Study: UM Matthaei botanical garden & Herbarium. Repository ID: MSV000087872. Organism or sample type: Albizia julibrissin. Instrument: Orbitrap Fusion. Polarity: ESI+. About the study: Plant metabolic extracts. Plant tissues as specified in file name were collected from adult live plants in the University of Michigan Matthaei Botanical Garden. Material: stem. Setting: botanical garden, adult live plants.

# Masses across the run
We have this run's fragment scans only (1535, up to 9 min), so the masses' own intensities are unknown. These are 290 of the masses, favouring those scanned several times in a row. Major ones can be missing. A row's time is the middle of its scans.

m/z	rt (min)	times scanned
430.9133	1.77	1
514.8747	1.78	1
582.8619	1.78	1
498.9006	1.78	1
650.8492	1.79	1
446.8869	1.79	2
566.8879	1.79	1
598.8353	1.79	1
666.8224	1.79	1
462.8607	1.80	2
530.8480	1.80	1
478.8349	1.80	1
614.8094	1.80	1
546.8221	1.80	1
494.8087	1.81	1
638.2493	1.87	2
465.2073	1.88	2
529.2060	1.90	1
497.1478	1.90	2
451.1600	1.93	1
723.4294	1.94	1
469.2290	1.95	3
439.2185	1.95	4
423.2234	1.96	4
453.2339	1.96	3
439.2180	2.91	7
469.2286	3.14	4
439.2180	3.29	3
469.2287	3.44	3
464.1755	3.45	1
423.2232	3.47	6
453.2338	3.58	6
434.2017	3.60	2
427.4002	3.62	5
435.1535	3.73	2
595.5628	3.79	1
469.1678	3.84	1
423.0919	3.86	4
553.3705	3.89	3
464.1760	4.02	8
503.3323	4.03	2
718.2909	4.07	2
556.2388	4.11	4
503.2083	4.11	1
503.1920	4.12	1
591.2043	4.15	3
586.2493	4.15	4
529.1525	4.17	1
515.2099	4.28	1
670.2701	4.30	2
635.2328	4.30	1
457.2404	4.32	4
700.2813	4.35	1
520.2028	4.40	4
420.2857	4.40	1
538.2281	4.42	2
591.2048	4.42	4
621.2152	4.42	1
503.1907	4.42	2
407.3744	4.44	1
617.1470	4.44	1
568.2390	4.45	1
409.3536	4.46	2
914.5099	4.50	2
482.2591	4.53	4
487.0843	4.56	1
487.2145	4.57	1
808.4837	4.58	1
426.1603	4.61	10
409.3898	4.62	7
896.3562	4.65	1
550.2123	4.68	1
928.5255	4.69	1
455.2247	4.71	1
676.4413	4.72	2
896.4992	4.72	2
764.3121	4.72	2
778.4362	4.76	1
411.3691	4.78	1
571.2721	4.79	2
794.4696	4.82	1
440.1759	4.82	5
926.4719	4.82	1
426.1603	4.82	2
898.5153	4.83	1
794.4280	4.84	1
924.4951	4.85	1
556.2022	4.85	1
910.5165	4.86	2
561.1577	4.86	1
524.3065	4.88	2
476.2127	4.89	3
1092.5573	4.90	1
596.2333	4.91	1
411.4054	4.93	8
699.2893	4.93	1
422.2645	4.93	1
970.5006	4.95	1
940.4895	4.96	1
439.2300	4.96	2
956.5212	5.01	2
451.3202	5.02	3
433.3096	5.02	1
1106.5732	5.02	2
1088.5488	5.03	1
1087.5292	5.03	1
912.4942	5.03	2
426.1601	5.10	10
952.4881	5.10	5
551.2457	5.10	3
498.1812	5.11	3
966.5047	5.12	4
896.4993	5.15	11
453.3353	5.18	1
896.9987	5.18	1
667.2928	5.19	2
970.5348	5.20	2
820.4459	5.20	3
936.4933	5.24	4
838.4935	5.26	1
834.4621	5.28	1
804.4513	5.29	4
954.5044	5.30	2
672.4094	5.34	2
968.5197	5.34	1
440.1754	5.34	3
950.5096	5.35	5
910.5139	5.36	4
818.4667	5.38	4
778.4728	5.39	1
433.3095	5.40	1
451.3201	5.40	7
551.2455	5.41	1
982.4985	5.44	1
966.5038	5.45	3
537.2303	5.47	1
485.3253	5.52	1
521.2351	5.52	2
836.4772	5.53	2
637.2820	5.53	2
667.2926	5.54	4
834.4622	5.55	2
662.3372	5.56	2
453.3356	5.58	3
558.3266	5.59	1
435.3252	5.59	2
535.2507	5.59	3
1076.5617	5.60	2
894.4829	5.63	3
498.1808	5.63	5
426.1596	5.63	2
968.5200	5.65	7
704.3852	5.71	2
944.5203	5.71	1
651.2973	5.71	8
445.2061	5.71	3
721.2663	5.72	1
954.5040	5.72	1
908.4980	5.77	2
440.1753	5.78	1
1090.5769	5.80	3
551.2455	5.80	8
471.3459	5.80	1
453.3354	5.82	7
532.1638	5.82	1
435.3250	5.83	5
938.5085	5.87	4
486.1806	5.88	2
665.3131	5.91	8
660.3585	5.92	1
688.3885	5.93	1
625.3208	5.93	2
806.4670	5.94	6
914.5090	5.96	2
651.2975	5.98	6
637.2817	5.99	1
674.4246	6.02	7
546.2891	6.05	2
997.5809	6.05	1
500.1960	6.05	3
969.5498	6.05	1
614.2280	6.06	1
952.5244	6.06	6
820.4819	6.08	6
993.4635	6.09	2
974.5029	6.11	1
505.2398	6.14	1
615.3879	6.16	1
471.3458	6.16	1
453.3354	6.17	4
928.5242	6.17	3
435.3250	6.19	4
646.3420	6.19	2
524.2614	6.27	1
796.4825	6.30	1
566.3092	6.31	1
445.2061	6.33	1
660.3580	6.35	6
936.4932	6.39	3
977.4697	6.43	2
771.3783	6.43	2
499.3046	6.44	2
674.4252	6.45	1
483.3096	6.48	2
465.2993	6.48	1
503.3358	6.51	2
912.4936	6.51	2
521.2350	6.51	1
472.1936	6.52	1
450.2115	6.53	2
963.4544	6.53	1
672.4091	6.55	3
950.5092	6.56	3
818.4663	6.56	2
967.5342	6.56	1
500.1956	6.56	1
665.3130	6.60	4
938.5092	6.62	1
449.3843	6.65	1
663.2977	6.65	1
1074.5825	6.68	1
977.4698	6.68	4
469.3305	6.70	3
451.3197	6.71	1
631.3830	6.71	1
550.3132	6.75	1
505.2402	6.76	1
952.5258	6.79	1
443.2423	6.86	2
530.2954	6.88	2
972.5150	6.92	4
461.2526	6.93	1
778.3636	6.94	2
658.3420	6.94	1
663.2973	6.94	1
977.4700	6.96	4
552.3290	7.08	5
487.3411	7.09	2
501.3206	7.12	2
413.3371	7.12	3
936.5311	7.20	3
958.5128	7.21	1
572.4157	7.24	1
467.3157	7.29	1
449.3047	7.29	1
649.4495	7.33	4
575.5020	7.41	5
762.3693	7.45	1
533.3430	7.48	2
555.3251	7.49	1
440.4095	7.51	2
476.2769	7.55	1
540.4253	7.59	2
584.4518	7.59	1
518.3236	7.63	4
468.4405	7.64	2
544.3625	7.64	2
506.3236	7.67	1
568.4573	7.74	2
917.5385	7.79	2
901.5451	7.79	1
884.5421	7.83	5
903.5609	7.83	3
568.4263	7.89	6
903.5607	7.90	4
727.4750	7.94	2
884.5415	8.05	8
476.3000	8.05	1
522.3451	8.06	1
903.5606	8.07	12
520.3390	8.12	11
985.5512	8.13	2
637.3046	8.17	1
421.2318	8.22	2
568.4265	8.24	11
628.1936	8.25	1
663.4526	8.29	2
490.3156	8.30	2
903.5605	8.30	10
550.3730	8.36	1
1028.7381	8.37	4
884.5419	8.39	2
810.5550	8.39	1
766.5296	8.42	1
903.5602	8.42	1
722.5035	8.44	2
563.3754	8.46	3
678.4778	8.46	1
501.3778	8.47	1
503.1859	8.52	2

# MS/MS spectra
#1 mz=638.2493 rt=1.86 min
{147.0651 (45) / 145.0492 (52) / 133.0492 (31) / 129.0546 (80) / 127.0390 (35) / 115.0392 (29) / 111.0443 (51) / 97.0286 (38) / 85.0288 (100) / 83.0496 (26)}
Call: Tentatively CC1OC(OCC2OC(O)C(OC3OC(CO)C(O)C(O)C3O)C(O)C2OC2OCC(O)C(O)C2O)C(O)C(O)C1O or a related isomer (C23H40O19, [M+NH4]+).
Peaks:
m/z 83.0496 C5H7O+
m/z 85.0288 C4H5O2+
m/z 97.0286 C5H5O2+
m/z 111.0443 C6H7O2+
m/z 115.0392 C5H7O3+
m/z 127.0390 C6H7O3+
m/z 129.0546 C6H9O3+
m/z 133.0492 C5H9O4+
m/z 145.0492 C6H9O4+
m/z 147.0651 C6H11O4+

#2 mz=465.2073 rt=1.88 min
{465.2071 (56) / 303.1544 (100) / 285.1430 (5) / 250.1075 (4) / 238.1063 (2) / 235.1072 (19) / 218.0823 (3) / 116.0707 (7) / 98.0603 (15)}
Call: Tentatively COC1=C(NC(CCC(N)=O)COC2OC(CO)C(O)C(O)C2O)CC(O)(CO)CC1=O or a related isomer (C19H32N2O11, [M+H]+).
Peaks:
m/z 98.0603 C5H8NO+
m/z 116.0707 C5H10NO2+
m/z 235.1072 C12H15N2O3+
m/z 285.1430 C13H21N2O5+ (loss of C6H12O6)
m/z 303.1544 C13H23N2O6+ (loss of C6H10O5)
m/z 465.2071 precursor
Chance of each structure for C19H32N2O11 [M+H]+:
0.38 COC1=C(NC(CCC(N)=O)COC2OC(CO)C(O)C(O)C2O)CC(O)(CO)CC1=O
0.18 COC1=C(NC(CCC(N)=O)COC2C(CO)OC(O)C(O)C2O)CC(O)(CO)CC1=O
0.03 COC1=C(NC(CO)CCC(N)=O)CC(CO)(OC2C(CO)OC(O)C(O)C2O)CC1=O
0.41 none of these

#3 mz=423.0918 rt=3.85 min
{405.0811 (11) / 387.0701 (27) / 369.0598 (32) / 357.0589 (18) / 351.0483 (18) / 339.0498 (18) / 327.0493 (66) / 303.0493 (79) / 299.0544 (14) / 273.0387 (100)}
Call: Neutral formula C19H18O11 ([M+H]+); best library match Mangiferin, SMILES O=c1c2cc(O)c(O)cc2oc2cc(O)c(C3OC(CO)C(O)C(O)C3O)c(O)c12.
Peaks:
m/z 273.0387 C14H9O6+ (loss of C5H10O5)
m/z 299.0544 C16H11O6+ (loss of C3H8O5)
m/z 303.0493 C15H11O7+ (loss of C4H8O4)
m/z 327.0493 C17H11O7+
m/z 339.0498 C18H11O7+
m/z 351.0483 C19H11O7+
m/z 357.0589 C18H13O8+
m/z 369.0598 C19H13O8+ (loss of 3 H2O)
m/z 387.0701 C19H15O9+ (loss of 2 H2O)
m/z 405.0811 C19H17O10+ (loss of H2O)

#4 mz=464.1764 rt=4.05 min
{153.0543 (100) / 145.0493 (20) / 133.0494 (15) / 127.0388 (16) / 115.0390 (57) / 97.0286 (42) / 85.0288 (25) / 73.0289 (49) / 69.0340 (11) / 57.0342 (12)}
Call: Gaultherin, C19H26O12, [M+NH4]+, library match (level 2). SMILES c1(C(=O)OC)ccccc1OC1OC(COC2OCC(O)C(O)C2O)C(O)C(O)C1O Stereochemistry is not determined.
Peaks:
m/z 57.0342 C3H5O+
m/z 69.0340 C4H5O+
m/z 73.0289 C3H5O2+
m/z 85.0288 C4H5O2+
m/z 97.0286 C5H5O2+
m/z 115.0390 C5H7O3+
m/z 127.0388 C6H7O3+
m/z 133.0494 C5H9O4+
m/z 145.0493 C6H9O4+
m/z 153.0543 C8H9O3+

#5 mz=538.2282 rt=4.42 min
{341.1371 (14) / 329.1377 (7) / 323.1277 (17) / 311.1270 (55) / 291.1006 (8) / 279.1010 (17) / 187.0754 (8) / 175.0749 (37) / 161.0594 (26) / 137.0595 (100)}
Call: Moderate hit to Dehydrodiconiferyl alcohol 4-O-beta-D-glucopyranoside, COc1cc(C2Oc3c(OC)cc(C=CCO)cc3C2CO)ccc1OC1OC(CO)C(O)C(O)C1O; C26H32O11 as [M+NH4]+. The formula is firmer than the structure.
Peaks:
m/z 137.0595 C8H9O2+
m/z 161.0594 C10H9O2+
m/z 175.0749 C11H11O2+
m/z 187.0754 C12H11O2+
m/z 279.1010 C18H15O3+
m/z 291.1006 C19H15O3+
m/z 311.1270 C19H19O4+
m/z 329.1377 C19H21O5+
m/z 341.1371 C20H21O5+ (loss of C6H15NO6)

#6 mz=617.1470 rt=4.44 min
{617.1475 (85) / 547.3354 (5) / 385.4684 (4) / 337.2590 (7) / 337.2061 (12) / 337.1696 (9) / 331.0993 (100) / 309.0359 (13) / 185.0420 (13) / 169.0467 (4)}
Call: Tentatively Kaempferol-7-O-neohesperidoside, CC1OC(OC2C(Oc3cc(O)c4c(=O)c(O)c(-c5ccc(O)cc5)oc4c3)OC(CO)C(O)C2O)C(O)C(O)C1O or a related isomer (C27H30O15, [M+Na]+).
Peaks:
m/z 169.0467 C6H10NaO4+
m/z 185.0420 C6H10NaO5+
m/z 309.0359 C15H10NaO6+
m/z 331.0993 C12H20NaO9+
m/z 617.1475 precursor

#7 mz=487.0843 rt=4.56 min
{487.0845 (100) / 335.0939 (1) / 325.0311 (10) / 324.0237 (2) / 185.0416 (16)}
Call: Tentatively Hyperoside, O=c1c(OC2OC(CO)C(O)C(O)C2O)c(-c2ccc(O)c(O)c2)oc2cc(O)cc(O)c12 or a related isomer (C21H20O12, [M+Na]+). Likely class: Flavonoids.
Peaks:
m/z 185.0416 C6H10NaO5+
m/z 324.0237 C15H9NaO7+•
m/z 325.0311 C15H10NaO7+ (loss of C6H10O5)
m/z 487.0845 precursor

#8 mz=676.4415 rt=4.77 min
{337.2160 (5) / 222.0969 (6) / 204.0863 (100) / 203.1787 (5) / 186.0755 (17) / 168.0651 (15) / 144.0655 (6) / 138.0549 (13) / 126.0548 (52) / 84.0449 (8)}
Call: C38H61NO9, [M+H]+: 3-[(2-Acetamido-2-deoxyhexopyranosyl)oxy]-16-hydroxyolean-12-en-28-oic acid or an isomer (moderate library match). OC(C)=NC1C(OC2CCC3(C)C(CCC4(C)C3CC=C3C5CC(C)(C)CCC5(C(=O)O)C(O)CC34C)C2(C)C)OC(CO)C(O)C1O.
Peaks:
m/z 126.0548 C6H8NO2+
m/z 138.0549 C7H8NO2+
m/z 144.0655 C6H10NO3+
m/z 168.0651 C8H10NO3+
m/z 186.0755 C8H12NO4+
m/z 204.0863 C8H14NO5+
m/z 222.0969 C8H16NO6+

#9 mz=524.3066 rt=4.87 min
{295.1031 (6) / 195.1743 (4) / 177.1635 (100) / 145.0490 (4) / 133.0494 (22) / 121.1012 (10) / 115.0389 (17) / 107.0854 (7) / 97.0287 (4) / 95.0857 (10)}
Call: Level 3: C24H42O11 | [M+NH4]+ | C(OC1OCC(O)(CO)C1O)C1OC(OC2CC(C)C(C=CC(C)O)C(C)(C)C2)C(O)C(O)C1O or isomer.
Peaks:
m/z 97.0287 C5H5O2+
m/z 115.0389 C5H7O3+
m/z 121.1012 C9H13+
m/z 133.0494 C5H9O4+
m/z 145.0490 C6H9O4+
m/z 177.1635 C13H21+
m/z 195.1743 C13H23O+
m/z 295.1031 C11H19O9+

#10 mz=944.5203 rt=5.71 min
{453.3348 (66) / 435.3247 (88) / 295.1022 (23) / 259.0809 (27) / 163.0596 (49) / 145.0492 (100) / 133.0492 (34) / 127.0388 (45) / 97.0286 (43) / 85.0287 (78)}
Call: Tentatively CC1(C)CC2C3=CCC4C5(C)CCC(OC6OC(COC7OCC(O)C(O)C7OC7OC(CO)C(O)C(O)C7O)C(O)C(O)C6O)C(C)(C)C5CCC4(C)C3(C)CC(O)C23CC1OC3=O or a related isomer (C47H74O18, [M+NH4]+).
Peaks:
m/z 85.0287 C4H5O2+
m/z 97.0286 C5H5O2+
m/z 127.0388 C6H7O3+
m/z 133.0492 C5H9O4+
m/z 145.0492 C6H9O4+
m/z 163.0596 C6H11O5+
m/z 259.0809 C11H15O7+
m/z 295.1022 C11H19O9+
m/z 435.3247 C30H43O2+
m/z 453.3348 C30H45O3+

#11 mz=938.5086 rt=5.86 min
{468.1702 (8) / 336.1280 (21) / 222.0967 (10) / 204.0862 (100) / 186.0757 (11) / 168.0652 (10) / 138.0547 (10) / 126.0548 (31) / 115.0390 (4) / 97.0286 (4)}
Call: Tentatively CC(=O)NC1C(OC2CCC3(C)C(CCC4(C)C3CC=C3C5CC(C)(C)C6CC5(C(=O)O6)C(O)CC34C)C2(C)C)OC(COC2OCC(O)C(O)C2OC2OCC(O)C(O)C2O)C(O)C1O or a related isomer (C48H75NO17, [M+H]+).
Peaks:
m/z 126.0548 C6H8NO2+
m/z 138.0547 C7H8NO2+
m/z 168.0652 C8H10NO3+
m/z 186.0757 C8H12NO4+
m/z 204.0862 C8H14NO5+
m/z 222.0967 C8H16NO6+
m/z 336.1280 C13H22NO9+
m/z 468.1702 C18H30NO13+
Chance of each structure for C48H75NO17 [M+H]+:
0.29 CC(=O)NC1C(OC2CCC3(C)C(CCC4(C)C3CC=C3C5CC(C)(C)C6CC5(C(=O)O6)C(O)CC34C)C2(C)C)OC(COC2OCC(O)C(O)C2OC2OCC(O)C(O)C2O)C(O)C1O
0.71 none of these

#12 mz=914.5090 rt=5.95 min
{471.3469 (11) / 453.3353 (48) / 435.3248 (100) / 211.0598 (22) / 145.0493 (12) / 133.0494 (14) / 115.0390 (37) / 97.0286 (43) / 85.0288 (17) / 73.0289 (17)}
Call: Tentatively Albiziasaponin A, CC1(C)CC2C3=CCC4C5(C)CCC(OC6OC(COC7OCC(O)C(O)C7OC7OCC(O)C(O)C7O)C(O)C(O)C6O)C(C)(C)C5CCC4(C)C3(C)CC(O)C23CC1OC3=O or a related isomer (C46H72O17, [M+NH4]+).
Peaks:
m/z 73.0289 C3H5O2+
m/z 85.0288 C4H5O2+
m/z 97.0286 C5H5O2+
m/z 115.0390 C5H7O3+
m/z 133.0494 C5H9O4+
m/z 145.0493 C6H9O4+
m/z 211.0598 C10H11O5+
m/z 435.3248 C30H43O2+
m/z 453.3353 C30H45O3+
m/z 471.3469 C30H47O4+
Chance of each structure for C46H72O17 [M+NH4]+:
0.24 Albiziasaponin A, CC1(C)CC2C3=CCC4C5(C)CCC(OC6OC(COC7OCC(O)C(O)C7OC7OCC(O)C(O)C7O)C(O)C(O)C6O)C(C)(C)C5CCC4(C)C3(C)CC(O)C23CC1OC3=O
0.76 none of these

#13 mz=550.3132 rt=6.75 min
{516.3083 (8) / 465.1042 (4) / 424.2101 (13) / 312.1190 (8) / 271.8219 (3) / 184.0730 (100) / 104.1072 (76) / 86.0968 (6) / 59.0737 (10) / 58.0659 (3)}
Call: A weak lead: LPC 18:3;O2, C26H48NO9P, [M+H]+.
Peaks:
m/z 86.0968 C5H12N+
m/z 104.1072 C5H14NO+
m/z 184.0730 C5H15NO4P+
m/z 312.1190 C11H23NO7P+
m/z 424.2101 C18H35NO8P+ (loss of C8H14O)

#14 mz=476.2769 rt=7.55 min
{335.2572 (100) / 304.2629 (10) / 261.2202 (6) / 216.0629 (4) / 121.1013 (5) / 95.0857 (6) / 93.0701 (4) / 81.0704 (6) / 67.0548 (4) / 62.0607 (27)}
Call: [M+H]+ of LPE 18:3, C23H42NO7P (rule-based lipid annotation).
Peaks:
m/z 62.0607 C2H8NO+
m/z 67.0548 C5H7+
m/z 81.0704 C6H9+
m/z 93.0701 C7H9+
m/z 95.0857 C7H11+
m/z 121.1013 C9H13+
m/z 216.0629 C5H15NO6P+
m/z 261.2202 C18H29O+
m/z 304.2629 C20H34NO+ (loss of C3H9O6P)
m/z 335.2572 C21H35O3+ (loss of C2H8NO4P)

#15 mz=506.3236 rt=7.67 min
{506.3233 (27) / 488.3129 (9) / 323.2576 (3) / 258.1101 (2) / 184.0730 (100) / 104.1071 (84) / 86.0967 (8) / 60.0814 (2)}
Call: [M+H]+ of LPC 17:2, C25H48NO7P (rule-based lipid annotation).
Peaks:
m/z 86.0967 C5H12N+
m/z 104.1071 C5H14NO+
m/z 184.0730 C5H15NO4P+
m/z 488.3129 C25H47NO6P+ (loss of H2O)
m/z 506.3233 precursor

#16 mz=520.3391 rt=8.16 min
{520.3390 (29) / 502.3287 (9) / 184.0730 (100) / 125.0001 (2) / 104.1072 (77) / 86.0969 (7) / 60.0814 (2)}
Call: [M+H]+ of LPC 18:2, C26H50NO7P (rule-based lipid annotation).
Peaks:
m/z 86.0969 C5H12N+
m/z 104.1072 C5H14NO+
m/z 184.0730 C5H15NO4P+
m/z 502.3287 C26H49NO6P+ (loss of H2O)
m/z 520.3390 precursor

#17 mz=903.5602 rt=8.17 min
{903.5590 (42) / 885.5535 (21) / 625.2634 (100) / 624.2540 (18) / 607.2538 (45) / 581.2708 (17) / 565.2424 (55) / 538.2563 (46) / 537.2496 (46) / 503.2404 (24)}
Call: Tentatively C=Cc1c(C)c2cc3nc(c4c5nc(cc6[nH]c(cc1[nH]2)c(C)c6CC)C(C)=C5C(=O)OC4(O)C(=O)OC)C(CCC(=O)OCC=C(C)CCCC(C)CCCC(C)CCCC(C)C)C3C or a related isomer (C55H74N4O7, [M+H]+).
Peaks:
m/z 537.2496 C32H33N4O4+
m/z 565.2424 C33H33N4O5+
m/z 607.2538 C35H35N4O6+
m/z 624.2540 C35H36N4O7+•
m/z 625.2634 C35H37N4O7+
m/z 885.5535 C55H73N4O6+ (loss of H2O)
m/z 903.5590 precursor

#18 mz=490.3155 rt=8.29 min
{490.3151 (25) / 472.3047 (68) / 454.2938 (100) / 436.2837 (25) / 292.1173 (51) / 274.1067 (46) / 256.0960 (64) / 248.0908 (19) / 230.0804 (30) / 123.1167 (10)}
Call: C28H43NO6, [M+H]+: CCC(C)CC(C)C=C(C)C1OC(c2c(O)c(C3(O)CCC(=O)CC3O)cn(C)c2=O)CCC1C or an isomer (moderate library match).
Peaks:
m/z 123.1167 C9H15+
m/z 230.0804 C13H12NO3+
m/z 248.0908 C13H14NO4+
m/z 256.0960 C15H14NO3+
m/z 274.1067 C15H16NO4+
m/z 292.1173 C15H18NO5+ (loss of C13H26O)
m/z 436.2837 C28H38NO3+ (loss of 3 H2O)
m/z 454.2938 C28H40NO4+ (loss of 2 H2O)
m/z 472.3047 C28H42NO5+ (loss of H2O)
m/z 490.3151 precursor

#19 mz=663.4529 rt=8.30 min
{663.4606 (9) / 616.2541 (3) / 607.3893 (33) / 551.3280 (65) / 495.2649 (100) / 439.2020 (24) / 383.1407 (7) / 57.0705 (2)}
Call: [M+H]+ of Tris(2,4-di-tert-butylphenyl)phosphate (C42H63O4P); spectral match. CC(C)(C)c1ccc(OP(=O)(Oc2ccc(C(C)(C)C)cc2C(C)(C)C)Oc2ccc(C(C)(C)C)cc2C(C)(C)C)c(C(C)(C)C)c1.
Peaks:
m/z 383.1407 C22H24O4P+
m/z 439.2020 C26H32O4P+
m/z 495.2649 C30H40O4P+ (loss of C12H24)
m/z 551.3280 C34H48O4P+ (loss of C8H16)
m/z 607.3893 C38H56O4P+ (loss of C4H8)
m/z 663.4606 precursor

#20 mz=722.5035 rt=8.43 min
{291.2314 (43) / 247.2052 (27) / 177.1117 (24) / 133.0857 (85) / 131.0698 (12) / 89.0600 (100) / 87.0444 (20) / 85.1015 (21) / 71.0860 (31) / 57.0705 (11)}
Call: Tentatively CCCCCCCCCc1ccc(OCCOCCOCCOCCOCCOCCOCCOCCOCCOCCOCCO)cc1 or a related isomer (C37H68O12, [M+NH4]+).
Peaks:
m/z 57.0705 C4H9+
m/z 71.0860 C5H11+
m/z 85.1015 C6H13+
m/z 87.0444 C4H7O2+
m/z 89.0600 C4H9O2+
m/z 131.0698 C6H11O3+
m/z 133.0857 C6H13O3+
m/z 177.1117 C8H17O4+
m/z 247.2052 C17H27O+
m/z 291.2314 C19H31O2+
Chance of each structure for C37H68O12 [M+NH4]+:
0.37 CCCCCCCCCc1ccc(OCCOCCOCCOCCOCCOCCOCCOCCOCCOCCOCCO)cc1
0.11 CCCCCCC(C)(C)c1ccc(OCCOCCOCCOCCOCCOCCOCCOCCOCCOCCOCCO)cc1
0.06 CCC(C)CCC(CC)c1ccc(OCCOCCOCCOCCOCCOCCOCCOCCOCCOCCOCCO)cc1
0.46 none of these

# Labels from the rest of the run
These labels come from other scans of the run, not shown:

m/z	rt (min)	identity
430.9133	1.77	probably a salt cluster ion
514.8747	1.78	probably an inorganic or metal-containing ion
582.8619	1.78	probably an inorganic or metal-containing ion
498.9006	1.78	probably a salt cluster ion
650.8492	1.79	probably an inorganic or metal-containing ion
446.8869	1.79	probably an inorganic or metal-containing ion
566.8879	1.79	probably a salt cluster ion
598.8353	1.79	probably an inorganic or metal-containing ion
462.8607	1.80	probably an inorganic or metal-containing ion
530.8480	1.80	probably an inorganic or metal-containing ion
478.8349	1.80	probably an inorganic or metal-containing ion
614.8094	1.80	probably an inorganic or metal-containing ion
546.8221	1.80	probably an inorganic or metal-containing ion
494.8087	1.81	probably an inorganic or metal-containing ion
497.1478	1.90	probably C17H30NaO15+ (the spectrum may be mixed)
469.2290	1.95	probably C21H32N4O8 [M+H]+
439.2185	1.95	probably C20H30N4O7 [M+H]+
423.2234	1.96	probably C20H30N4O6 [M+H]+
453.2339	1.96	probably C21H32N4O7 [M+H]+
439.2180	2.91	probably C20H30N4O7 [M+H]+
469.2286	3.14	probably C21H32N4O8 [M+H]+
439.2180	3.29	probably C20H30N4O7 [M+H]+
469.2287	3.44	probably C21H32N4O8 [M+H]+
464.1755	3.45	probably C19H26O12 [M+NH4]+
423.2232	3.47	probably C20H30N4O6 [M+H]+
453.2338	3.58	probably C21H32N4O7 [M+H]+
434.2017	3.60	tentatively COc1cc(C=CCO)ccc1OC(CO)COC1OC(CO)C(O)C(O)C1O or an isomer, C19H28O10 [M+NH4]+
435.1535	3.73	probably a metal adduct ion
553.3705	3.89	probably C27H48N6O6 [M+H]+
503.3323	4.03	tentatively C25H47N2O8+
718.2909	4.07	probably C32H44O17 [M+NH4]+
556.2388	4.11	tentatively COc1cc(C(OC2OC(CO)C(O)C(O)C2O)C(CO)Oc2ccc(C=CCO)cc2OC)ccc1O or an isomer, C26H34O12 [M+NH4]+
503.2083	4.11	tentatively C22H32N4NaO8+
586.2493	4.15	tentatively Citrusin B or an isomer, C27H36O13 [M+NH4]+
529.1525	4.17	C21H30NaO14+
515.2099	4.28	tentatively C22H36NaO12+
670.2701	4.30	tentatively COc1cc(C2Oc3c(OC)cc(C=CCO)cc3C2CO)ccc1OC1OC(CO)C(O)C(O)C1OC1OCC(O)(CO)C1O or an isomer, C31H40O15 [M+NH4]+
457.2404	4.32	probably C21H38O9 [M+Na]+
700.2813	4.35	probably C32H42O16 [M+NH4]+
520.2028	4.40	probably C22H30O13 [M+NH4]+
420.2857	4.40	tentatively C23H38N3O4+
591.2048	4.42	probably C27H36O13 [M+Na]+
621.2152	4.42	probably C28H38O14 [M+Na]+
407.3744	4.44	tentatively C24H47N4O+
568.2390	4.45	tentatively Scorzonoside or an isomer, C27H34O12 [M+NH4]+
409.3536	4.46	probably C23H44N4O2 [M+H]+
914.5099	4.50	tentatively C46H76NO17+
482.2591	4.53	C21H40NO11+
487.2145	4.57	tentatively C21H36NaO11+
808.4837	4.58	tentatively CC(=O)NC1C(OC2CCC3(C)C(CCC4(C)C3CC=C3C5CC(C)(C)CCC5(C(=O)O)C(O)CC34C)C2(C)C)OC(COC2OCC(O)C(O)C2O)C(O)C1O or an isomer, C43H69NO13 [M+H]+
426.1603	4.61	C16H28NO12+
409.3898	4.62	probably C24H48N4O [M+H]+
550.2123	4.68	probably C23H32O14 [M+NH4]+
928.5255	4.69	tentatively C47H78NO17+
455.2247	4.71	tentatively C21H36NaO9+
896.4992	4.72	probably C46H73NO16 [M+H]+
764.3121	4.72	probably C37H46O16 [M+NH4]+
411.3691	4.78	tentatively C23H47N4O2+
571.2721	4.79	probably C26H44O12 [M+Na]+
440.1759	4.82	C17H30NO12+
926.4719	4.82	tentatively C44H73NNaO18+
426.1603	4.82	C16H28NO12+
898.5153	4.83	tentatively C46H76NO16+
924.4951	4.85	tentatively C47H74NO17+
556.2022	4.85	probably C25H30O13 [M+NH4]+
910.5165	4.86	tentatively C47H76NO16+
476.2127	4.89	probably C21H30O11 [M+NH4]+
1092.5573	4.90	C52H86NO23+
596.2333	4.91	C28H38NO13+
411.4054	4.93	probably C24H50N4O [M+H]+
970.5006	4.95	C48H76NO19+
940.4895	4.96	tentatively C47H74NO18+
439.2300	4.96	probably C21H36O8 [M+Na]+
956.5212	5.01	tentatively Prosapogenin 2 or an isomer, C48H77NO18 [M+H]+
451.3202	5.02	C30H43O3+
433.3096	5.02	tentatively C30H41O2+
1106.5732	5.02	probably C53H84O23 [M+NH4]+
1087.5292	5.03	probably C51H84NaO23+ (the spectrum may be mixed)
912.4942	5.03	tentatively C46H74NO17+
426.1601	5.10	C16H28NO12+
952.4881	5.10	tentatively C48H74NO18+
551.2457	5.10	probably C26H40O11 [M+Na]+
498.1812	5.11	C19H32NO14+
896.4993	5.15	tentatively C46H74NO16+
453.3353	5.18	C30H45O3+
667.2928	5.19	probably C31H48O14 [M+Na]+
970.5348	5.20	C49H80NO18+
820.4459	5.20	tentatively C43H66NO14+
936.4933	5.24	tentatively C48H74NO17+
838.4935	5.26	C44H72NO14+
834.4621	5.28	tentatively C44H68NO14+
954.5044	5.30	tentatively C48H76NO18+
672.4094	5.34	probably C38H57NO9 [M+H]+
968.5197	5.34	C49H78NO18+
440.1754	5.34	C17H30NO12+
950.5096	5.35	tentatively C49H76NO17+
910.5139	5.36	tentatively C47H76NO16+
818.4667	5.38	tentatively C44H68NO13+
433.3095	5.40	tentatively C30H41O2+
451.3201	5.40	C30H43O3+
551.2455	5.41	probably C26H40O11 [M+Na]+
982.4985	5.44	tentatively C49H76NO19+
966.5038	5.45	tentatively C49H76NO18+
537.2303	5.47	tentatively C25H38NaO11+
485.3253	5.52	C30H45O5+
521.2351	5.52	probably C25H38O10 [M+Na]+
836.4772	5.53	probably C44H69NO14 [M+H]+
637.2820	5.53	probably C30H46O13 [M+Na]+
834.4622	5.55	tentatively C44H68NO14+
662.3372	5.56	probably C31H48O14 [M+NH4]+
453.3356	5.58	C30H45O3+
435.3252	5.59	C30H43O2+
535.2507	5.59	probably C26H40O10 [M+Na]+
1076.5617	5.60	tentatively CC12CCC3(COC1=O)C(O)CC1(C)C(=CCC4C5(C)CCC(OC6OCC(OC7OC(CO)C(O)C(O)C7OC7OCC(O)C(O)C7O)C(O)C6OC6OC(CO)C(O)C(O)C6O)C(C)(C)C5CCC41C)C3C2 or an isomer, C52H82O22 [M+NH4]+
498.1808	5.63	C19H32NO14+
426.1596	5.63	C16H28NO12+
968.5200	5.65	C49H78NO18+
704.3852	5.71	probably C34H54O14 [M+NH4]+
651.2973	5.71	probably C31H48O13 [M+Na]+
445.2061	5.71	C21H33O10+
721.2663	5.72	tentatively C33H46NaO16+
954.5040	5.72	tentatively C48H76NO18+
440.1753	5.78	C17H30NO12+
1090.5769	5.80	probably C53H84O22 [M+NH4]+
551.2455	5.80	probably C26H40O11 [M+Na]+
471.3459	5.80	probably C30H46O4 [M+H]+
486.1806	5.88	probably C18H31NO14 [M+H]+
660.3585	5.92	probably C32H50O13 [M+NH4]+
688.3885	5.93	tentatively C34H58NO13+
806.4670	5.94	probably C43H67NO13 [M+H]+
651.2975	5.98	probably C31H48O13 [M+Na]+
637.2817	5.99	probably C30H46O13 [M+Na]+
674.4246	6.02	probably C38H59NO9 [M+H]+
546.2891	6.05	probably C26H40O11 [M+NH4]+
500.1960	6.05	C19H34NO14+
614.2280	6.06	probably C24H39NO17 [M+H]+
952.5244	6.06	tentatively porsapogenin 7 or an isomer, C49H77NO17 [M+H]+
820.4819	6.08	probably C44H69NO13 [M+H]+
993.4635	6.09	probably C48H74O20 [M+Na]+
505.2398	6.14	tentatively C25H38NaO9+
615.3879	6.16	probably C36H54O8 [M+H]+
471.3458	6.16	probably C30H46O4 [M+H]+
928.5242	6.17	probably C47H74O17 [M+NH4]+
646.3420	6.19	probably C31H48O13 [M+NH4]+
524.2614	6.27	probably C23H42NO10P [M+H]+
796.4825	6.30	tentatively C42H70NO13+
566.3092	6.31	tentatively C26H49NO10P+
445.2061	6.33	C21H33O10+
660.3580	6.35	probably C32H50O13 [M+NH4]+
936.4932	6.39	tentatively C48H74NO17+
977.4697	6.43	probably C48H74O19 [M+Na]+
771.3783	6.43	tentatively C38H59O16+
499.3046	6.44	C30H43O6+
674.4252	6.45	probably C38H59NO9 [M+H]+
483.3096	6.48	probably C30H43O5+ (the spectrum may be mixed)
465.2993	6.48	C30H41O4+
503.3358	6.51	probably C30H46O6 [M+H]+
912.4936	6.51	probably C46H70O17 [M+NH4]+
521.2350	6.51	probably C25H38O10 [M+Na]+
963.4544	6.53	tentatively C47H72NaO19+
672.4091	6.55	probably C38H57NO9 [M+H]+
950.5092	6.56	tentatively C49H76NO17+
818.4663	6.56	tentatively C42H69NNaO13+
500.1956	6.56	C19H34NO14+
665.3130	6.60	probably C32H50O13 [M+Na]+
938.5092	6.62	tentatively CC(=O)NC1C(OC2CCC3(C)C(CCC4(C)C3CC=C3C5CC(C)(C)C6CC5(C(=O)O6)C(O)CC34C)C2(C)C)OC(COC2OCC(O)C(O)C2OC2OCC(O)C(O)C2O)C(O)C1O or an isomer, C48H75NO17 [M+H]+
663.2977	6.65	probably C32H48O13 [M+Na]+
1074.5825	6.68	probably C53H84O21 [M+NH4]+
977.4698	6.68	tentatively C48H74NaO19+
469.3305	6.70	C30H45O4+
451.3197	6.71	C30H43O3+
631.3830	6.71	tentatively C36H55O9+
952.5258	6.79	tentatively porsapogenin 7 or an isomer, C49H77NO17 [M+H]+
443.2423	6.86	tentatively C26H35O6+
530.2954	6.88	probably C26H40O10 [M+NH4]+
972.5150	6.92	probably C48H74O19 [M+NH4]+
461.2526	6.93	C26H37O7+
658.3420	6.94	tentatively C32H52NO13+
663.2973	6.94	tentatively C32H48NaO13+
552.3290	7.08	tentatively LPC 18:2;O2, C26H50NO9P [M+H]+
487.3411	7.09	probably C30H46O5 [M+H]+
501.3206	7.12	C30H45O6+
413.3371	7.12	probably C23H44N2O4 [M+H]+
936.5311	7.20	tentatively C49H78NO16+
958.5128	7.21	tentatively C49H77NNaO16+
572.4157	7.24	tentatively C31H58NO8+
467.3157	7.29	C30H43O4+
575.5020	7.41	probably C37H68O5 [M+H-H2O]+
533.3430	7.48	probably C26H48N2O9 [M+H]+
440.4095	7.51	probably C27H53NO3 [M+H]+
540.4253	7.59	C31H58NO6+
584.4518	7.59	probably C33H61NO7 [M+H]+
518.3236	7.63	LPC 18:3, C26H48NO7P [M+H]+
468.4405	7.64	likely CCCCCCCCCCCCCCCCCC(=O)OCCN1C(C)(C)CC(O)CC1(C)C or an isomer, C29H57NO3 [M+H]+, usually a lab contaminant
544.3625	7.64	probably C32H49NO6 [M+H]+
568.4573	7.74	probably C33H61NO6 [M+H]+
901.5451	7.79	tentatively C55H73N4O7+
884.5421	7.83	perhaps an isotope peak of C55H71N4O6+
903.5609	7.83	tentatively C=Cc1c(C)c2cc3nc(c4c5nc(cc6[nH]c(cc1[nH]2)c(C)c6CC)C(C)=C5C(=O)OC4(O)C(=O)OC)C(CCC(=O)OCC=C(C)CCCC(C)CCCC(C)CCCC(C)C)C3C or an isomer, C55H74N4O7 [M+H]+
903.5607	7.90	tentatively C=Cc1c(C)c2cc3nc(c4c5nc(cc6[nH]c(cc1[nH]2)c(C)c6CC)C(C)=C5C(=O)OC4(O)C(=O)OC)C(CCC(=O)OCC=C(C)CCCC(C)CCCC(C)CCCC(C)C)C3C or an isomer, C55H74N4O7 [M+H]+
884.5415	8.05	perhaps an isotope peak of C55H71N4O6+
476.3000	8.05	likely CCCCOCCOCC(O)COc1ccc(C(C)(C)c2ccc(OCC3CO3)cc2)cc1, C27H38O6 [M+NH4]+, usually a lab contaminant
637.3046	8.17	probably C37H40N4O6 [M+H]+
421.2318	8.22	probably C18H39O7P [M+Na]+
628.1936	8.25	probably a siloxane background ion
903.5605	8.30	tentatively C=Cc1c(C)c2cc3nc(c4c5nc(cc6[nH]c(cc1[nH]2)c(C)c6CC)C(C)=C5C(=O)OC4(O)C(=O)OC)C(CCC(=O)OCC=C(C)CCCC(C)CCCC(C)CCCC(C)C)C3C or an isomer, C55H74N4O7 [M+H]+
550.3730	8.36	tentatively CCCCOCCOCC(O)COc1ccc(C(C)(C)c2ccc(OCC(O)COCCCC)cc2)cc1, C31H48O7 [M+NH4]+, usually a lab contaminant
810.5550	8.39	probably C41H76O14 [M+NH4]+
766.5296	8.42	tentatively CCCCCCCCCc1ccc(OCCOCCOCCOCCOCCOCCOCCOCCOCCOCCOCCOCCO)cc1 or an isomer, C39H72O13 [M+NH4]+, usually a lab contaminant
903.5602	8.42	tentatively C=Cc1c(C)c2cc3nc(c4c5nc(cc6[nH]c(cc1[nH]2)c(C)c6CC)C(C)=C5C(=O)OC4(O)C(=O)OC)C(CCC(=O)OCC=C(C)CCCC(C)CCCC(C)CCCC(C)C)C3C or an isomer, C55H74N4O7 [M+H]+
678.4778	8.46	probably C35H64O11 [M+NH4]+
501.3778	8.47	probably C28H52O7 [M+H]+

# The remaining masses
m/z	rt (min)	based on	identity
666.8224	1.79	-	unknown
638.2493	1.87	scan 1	tentatively CC1OC(OCC2OC(O)C(OC3OC(CO)C(O)C(O)C3O)C(O)C2OC2OCC(O)C(O)C2O)C(O)C(O)C1O or an isomer, C23H40O19 [M+NH4]+
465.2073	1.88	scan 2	tentatively COC1=C(NC(CCC(N)=O)COC2OC(CO)C(O)C(O)C2O)CC(O)(CO)CC1=O or an isomer, C19H32N2O11 [M+H]+
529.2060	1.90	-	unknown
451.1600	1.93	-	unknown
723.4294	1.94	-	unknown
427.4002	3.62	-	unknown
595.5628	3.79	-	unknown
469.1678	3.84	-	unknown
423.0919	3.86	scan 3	putatively Mangiferin, C19H18O11 [M+H]+
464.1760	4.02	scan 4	putatively Gaultherin or an isomer, C19H26O12 [M+NH4]+
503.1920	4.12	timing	probably [M+H-2H2O]+ of the molecule that gives 556.2388 (C26H34O12)
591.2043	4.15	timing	probably [M+Na]+ of the molecule that gives 586.2493 (tentatively Citrusin B or an isomer)
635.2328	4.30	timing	probably [M+H-H2O]+ of the molecule that gives 670.2701 (C31H40O15)
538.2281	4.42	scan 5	tentatively Dehydrodiconiferyl alcohol 4-O-beta-D-glucopyranoside or an isomer, C26H32O11 [M+NH4]+
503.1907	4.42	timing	probably [M+H-H2O]+ of the molecule that gives 538.2281 (C26H32O11)
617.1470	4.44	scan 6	tentatively Kaempferol-7-O-neohesperidoside or an isomer, C27H30O15 [M+Na]+
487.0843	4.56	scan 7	tentatively Hyperoside or an isomer, C21H20O12 [M+Na]+
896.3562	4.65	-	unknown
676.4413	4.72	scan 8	tentatively 3-[(2-Acetamido-2-deoxyhexopyranosyl)oxy]-16-hydroxyolean-12-en-28-oic acid or an isomer, C38H61NO9 [M+H]+
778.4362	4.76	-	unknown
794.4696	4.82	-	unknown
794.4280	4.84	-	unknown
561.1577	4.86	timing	probably [M+Na]+ of the molecule that gives 556.2022 (C25H30O13)
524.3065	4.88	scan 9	tentatively CC(O)C=CC1C(C)CC(OC2OC(COC3OCC(O)(CO)C3O)C(O)C(O)C2O)CC1(C)C or an isomer, C24H42O11 [M+NH4]+
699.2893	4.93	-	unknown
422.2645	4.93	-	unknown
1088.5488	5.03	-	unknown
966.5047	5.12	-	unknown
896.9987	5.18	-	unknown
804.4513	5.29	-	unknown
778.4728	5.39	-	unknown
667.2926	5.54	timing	probably [M+Na]+ of the molecule that gives 662.3372 (C31H48O14)
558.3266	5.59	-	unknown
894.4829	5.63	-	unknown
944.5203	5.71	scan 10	tentatively CC1(C)CC2C3=CCC4C5(C)CCC(OC6OC(COC7OCC(O)C(O)C7OC7OC(CO)C(O)C(O)C7O)C(O)C(O)C6O)C(C)(C)C5CCC4(C)C3(C)CC(O)C23CC1OC3=O or an isomer, C47H74O18 [M+NH4]+
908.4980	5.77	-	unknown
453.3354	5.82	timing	probably [M+H-H2O]+ of the molecule that gives 471.3459 (C30H46O4)
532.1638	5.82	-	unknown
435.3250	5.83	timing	probably [M+H-2H2O]+ of the molecule that gives 471.3459 (C30H46O4)
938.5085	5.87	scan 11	tentatively CC(=O)NC1C(OC2CCC3(C)C(CCC4(C)C3CC=C3C5CC(C)(C)C6CC5(C(=O)O6)C(O)CC34C)C2(C)C)OC(COC2OCC(O)C(O)C2OC2OCC(O)C(O)C2O)C(O)C1O or an isomer, C48H75NO17 [M+H]+
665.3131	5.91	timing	probably [M+Na]+ of the molecule that gives 660.3585 (C32H50O13)
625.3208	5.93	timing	probably [M+H-H2O]+ of the molecule that gives 660.3585 (C32H50O13)
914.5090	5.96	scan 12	tentatively Albiziasaponin A or an isomer, C46H72O17 [M+NH4]+
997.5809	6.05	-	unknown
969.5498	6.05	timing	probably [M+NH4]+ of the molecule that gives 952.5244 (tentatively porsapogenin 7 or an isomer)
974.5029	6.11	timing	probably [M+Na]+ of the molecule that gives 952.5244 (tentatively porsapogenin 7 or an isomer)
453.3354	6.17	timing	probably [M+H-H2O]+ of the molecule that gives 471.3458 (C30H46O4)
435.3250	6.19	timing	probably [M+H-2H2O]+ of the molecule that gives 471.3458 (C30H46O4)
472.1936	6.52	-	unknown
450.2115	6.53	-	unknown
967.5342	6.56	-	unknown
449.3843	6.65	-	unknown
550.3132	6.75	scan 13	tentatively LPC 18:3;O2, C26H48NO9P [M+H]+
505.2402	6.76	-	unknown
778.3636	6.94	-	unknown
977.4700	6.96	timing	probably [M+Na]+ of the molecule that gives 972.5150 (C48H74O19)
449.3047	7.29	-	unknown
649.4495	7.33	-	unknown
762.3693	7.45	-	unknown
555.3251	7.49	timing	probably [M+Na]+ of the molecule that gives 533.3430 (C26H48N2O9)
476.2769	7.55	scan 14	LPE 18:3, C23H42NO7P [M+H]+
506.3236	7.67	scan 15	LPC 17:2, C25H48NO7P [M+H]+
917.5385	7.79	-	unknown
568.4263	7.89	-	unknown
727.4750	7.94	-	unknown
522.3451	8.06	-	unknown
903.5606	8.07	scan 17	tentatively C=Cc1c(C)c2cc3nc(c4c5nc(cc6[nH]c(cc1[nH]2)c(C)c6CC)C(C)=C5C(=O)OC4(O)C(=O)OC)C(CCC(=O)OCC=C(C)CCCC(C)CCCC(C)CCCC(C)C)C3C or an isomer, C55H74N4O7 [M+H]+
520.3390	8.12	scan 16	LPC 18:2, C26H50NO7P [M+H]+
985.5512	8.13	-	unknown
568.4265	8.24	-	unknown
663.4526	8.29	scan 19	putatively Tris(2,4-di-tert-butylphenyl)phosphate, C42H63O4P [M+H]+, usually a lab contaminant
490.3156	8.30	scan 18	tentatively CCC(C)CC(C)C=C(C)C1OC(c2c(O)c(C3(O)CCC(=O)CC3O)cn(C)c2=O)CCC1C or an isomer, C28H43NO6 [M+H]+
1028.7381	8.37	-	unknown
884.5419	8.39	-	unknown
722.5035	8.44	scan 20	tentatively CCCCCCCCCc1ccc(OCCOCCOCCOCCOCCOCCOCCOCCOCCOCCOCCO)cc1 or an isomer, C37H68O12 [M+NH4]+, usually a lab contaminant
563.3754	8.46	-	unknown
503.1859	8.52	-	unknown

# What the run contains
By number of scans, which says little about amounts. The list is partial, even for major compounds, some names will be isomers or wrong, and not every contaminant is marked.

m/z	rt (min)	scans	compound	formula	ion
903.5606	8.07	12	tentatively C=Cc1c(C)c2cc3nc(c4c5nc(cc6[nH]c(cc1[nH]2)c(C)c6CC)C(C)=C5C(=O)OC4(O)C(=O)OC)C(CCC(=O)OCC=C(C)CCCC(C)CCCC(C)CCCC(C)C)C3C or an isomer	C55H74N4O7	[M+H]+
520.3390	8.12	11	LPC 18:2	C26H50NO7P	[M+H]+
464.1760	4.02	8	putatively Gaultherin or an isomer	C19H26O12	[M+NH4]+
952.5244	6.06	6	tentatively porsapogenin 7 or an isomer	C49H77NO17	[M+H]+
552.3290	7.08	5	tentatively LPC 18:2;O2	C26H50NO9P	[M+H]+
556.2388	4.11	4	tentatively COc1cc(C(OC2OC(CO)C(O)C(O)C2O)C(CO)Oc2ccc(C=CCO)cc2OC)ccc1O or an isomer	C26H34O12	[M+NH4]+
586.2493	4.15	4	tentatively Citrusin B or an isomer	C27H36O13	[M+NH4]+
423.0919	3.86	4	putatively Mangiferin	C19H18O11	[M+H]+
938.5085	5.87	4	tentatively CC(=O)NC1C(OC2CCC3(C)C(CCC4(C)C3CC=C3C5CC(C)(C)C6CC5(C(=O)O6)C(O)CC34C)C2(C)C)OC(COC2OCC(O)C(O)C2OC2OCC(O)C(O)C2O)C(O)C1O or an isomer	C48H75NO17	[M+H]+
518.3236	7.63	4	LPC 18:3	C26H48NO7P	[M+H]+
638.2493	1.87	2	tentatively CC1OC(OCC2OC(O)C(OC3OC(CO)C(O)C(O)C3O)C(O)C2OC2OCC(O)C(O)C2O)C(O)C(O)C1O or an isomer	C23H40O19	[M+NH4]+
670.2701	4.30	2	tentatively COc1cc(C2Oc3c(OC)cc(C=CCO)cc3C2CO)ccc1OC1OC(CO)C(O)C(O)C1OC1OCC(O)(CO)C1O or an isomer	C31H40O15	[M+NH4]+
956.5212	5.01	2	tentatively Prosapogenin 2 or an isomer	C48H77NO18	[M+H]+
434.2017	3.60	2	tentatively COc1cc(C=CCO)ccc1OC(CO)COC1OC(CO)C(O)C(O)C1O or an isomer	C19H28O10	[M+NH4]+
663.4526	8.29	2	putatively Tris(2,4-di-tert-butylphenyl)phosphate, usually a lab contaminant	C42H63O4P	[M+H]+
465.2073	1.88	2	tentatively COC1=C(NC(CCC(N)=O)COC2OC(CO)C(O)C(O)C2O)CC(O)(CO)CC1=O or an isomer	C19H32N2O11	[M+H]+
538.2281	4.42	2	tentatively Dehydrodiconiferyl alcohol 4-O-beta-D-glucopyranoside or an isomer	C26H32O11	[M+NH4]+
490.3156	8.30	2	tentatively CCC(C)CC(C)C=C(C)C1OC(c2c(O)c(C3(O)CCC(=O)CC3O)cn(C)c2=O)CCC1C or an isomer	C28H43NO6	[M+H]+
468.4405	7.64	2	likely CCCCCCCCCCCCCCCCCC(=O)OCCN1C(C)(C)CC(O)CC1(C)C or an isomer, usually a lab contaminant	C29H57NO3	[M+H]+
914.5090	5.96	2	tentatively Albiziasaponin A or an isomer	C46H72O17	[M+NH4]+
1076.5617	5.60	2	tentatively CC12CCC3(COC1=O)C(O)CC1(C)C(=CCC4C5(C)CCC(OC6OCC(OC7OC(CO)C(O)C(O)C7OC7OCC(O)C(O)C7O)C(O)C6OC6OC(CO)C(O)C(O)C6O)C(C)(C)C5CCC41C)C3C2 or an isomer	C52H82O22	[M+NH4]+
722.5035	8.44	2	tentatively CCCCCCCCCc1ccc(OCCOCCOCCOCCOCCOCCOCCOCCOCCOCCOCCO)cc1 or an isomer, usually a lab contaminant	C37H68O12	[M+NH4]+
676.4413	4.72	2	tentatively 3-[(2-Acetamido-2-deoxyhexopyranosyl)oxy]-16-hydroxyolean-12-en-28-oic acid or an isomer	C38H61NO9	[M+H]+
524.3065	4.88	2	tentatively CC(O)C=CC1C(C)CC(OC2OC(COC3OCC(O)(CO)C3O)C(O)C(O)C2O)CC1(C)C or an isomer	C24H42O11	[M+NH4]+
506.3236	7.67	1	LPC 17:2	C25H48NO7P	[M+H]+
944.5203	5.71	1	tentatively CC1(C)CC2C3=CCC4C5(C)CCC(OC6OC(COC7OCC(O)C(O)C7OC7OC(CO)C(O)C(O)C7O)C(O)C(O)C6O)C(C)(C)C5CCC4(C)C3(C)CC(O)C23CC1OC3=O or an isomer	C47H74O18	[M+NH4]+
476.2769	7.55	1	LPE 18:3	C23H42NO7P	[M+H]+
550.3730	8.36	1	tentatively CCCCOCCOCC(O)COc1ccc(C(C)(C)c2ccc(OCC(O)COCCCC)cc2)cc1, usually a lab contaminant	C31H48O7	[M+NH4]+
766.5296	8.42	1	tentatively CCCCCCCCCc1ccc(OCCOCCOCCOCCOCCOCCOCCOCCOCCOCCOCCOCCO)cc1 or an isomer, usually a lab contaminant	C39H72O13	[M+NH4]+
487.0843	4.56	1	tentatively Hyperoside or an isomer	C21H20O12	[M+Na]+
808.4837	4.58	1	tentatively CC(=O)NC1C(OC2CCC3(C)C(CCC4(C)C3CC=C3C5CC(C)(C)CCC5(C(=O)O)C(O)CC34C)C2(C)C)OC(COC2OCC(O)C(O)C2O)C(O)C1O or an isomer	C43H69NO13	[M+H]+
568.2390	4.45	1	tentatively Scorzonoside or an isomer	C27H34O12	[M+NH4]+
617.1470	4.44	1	tentatively Kaempferol-7-O-neohesperidoside or an isomer	C27H30O15	[M+Na]+
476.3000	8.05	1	likely CCCCOCCOCC(O)COc1ccc(C(C)(C)c2ccc(OCC3CO3)cc2)cc1, usually a lab contaminant	C27H38O6	[M+NH4]+
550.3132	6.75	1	tentatively LPC 18:3;O2	C26H48NO9P	[M+H]+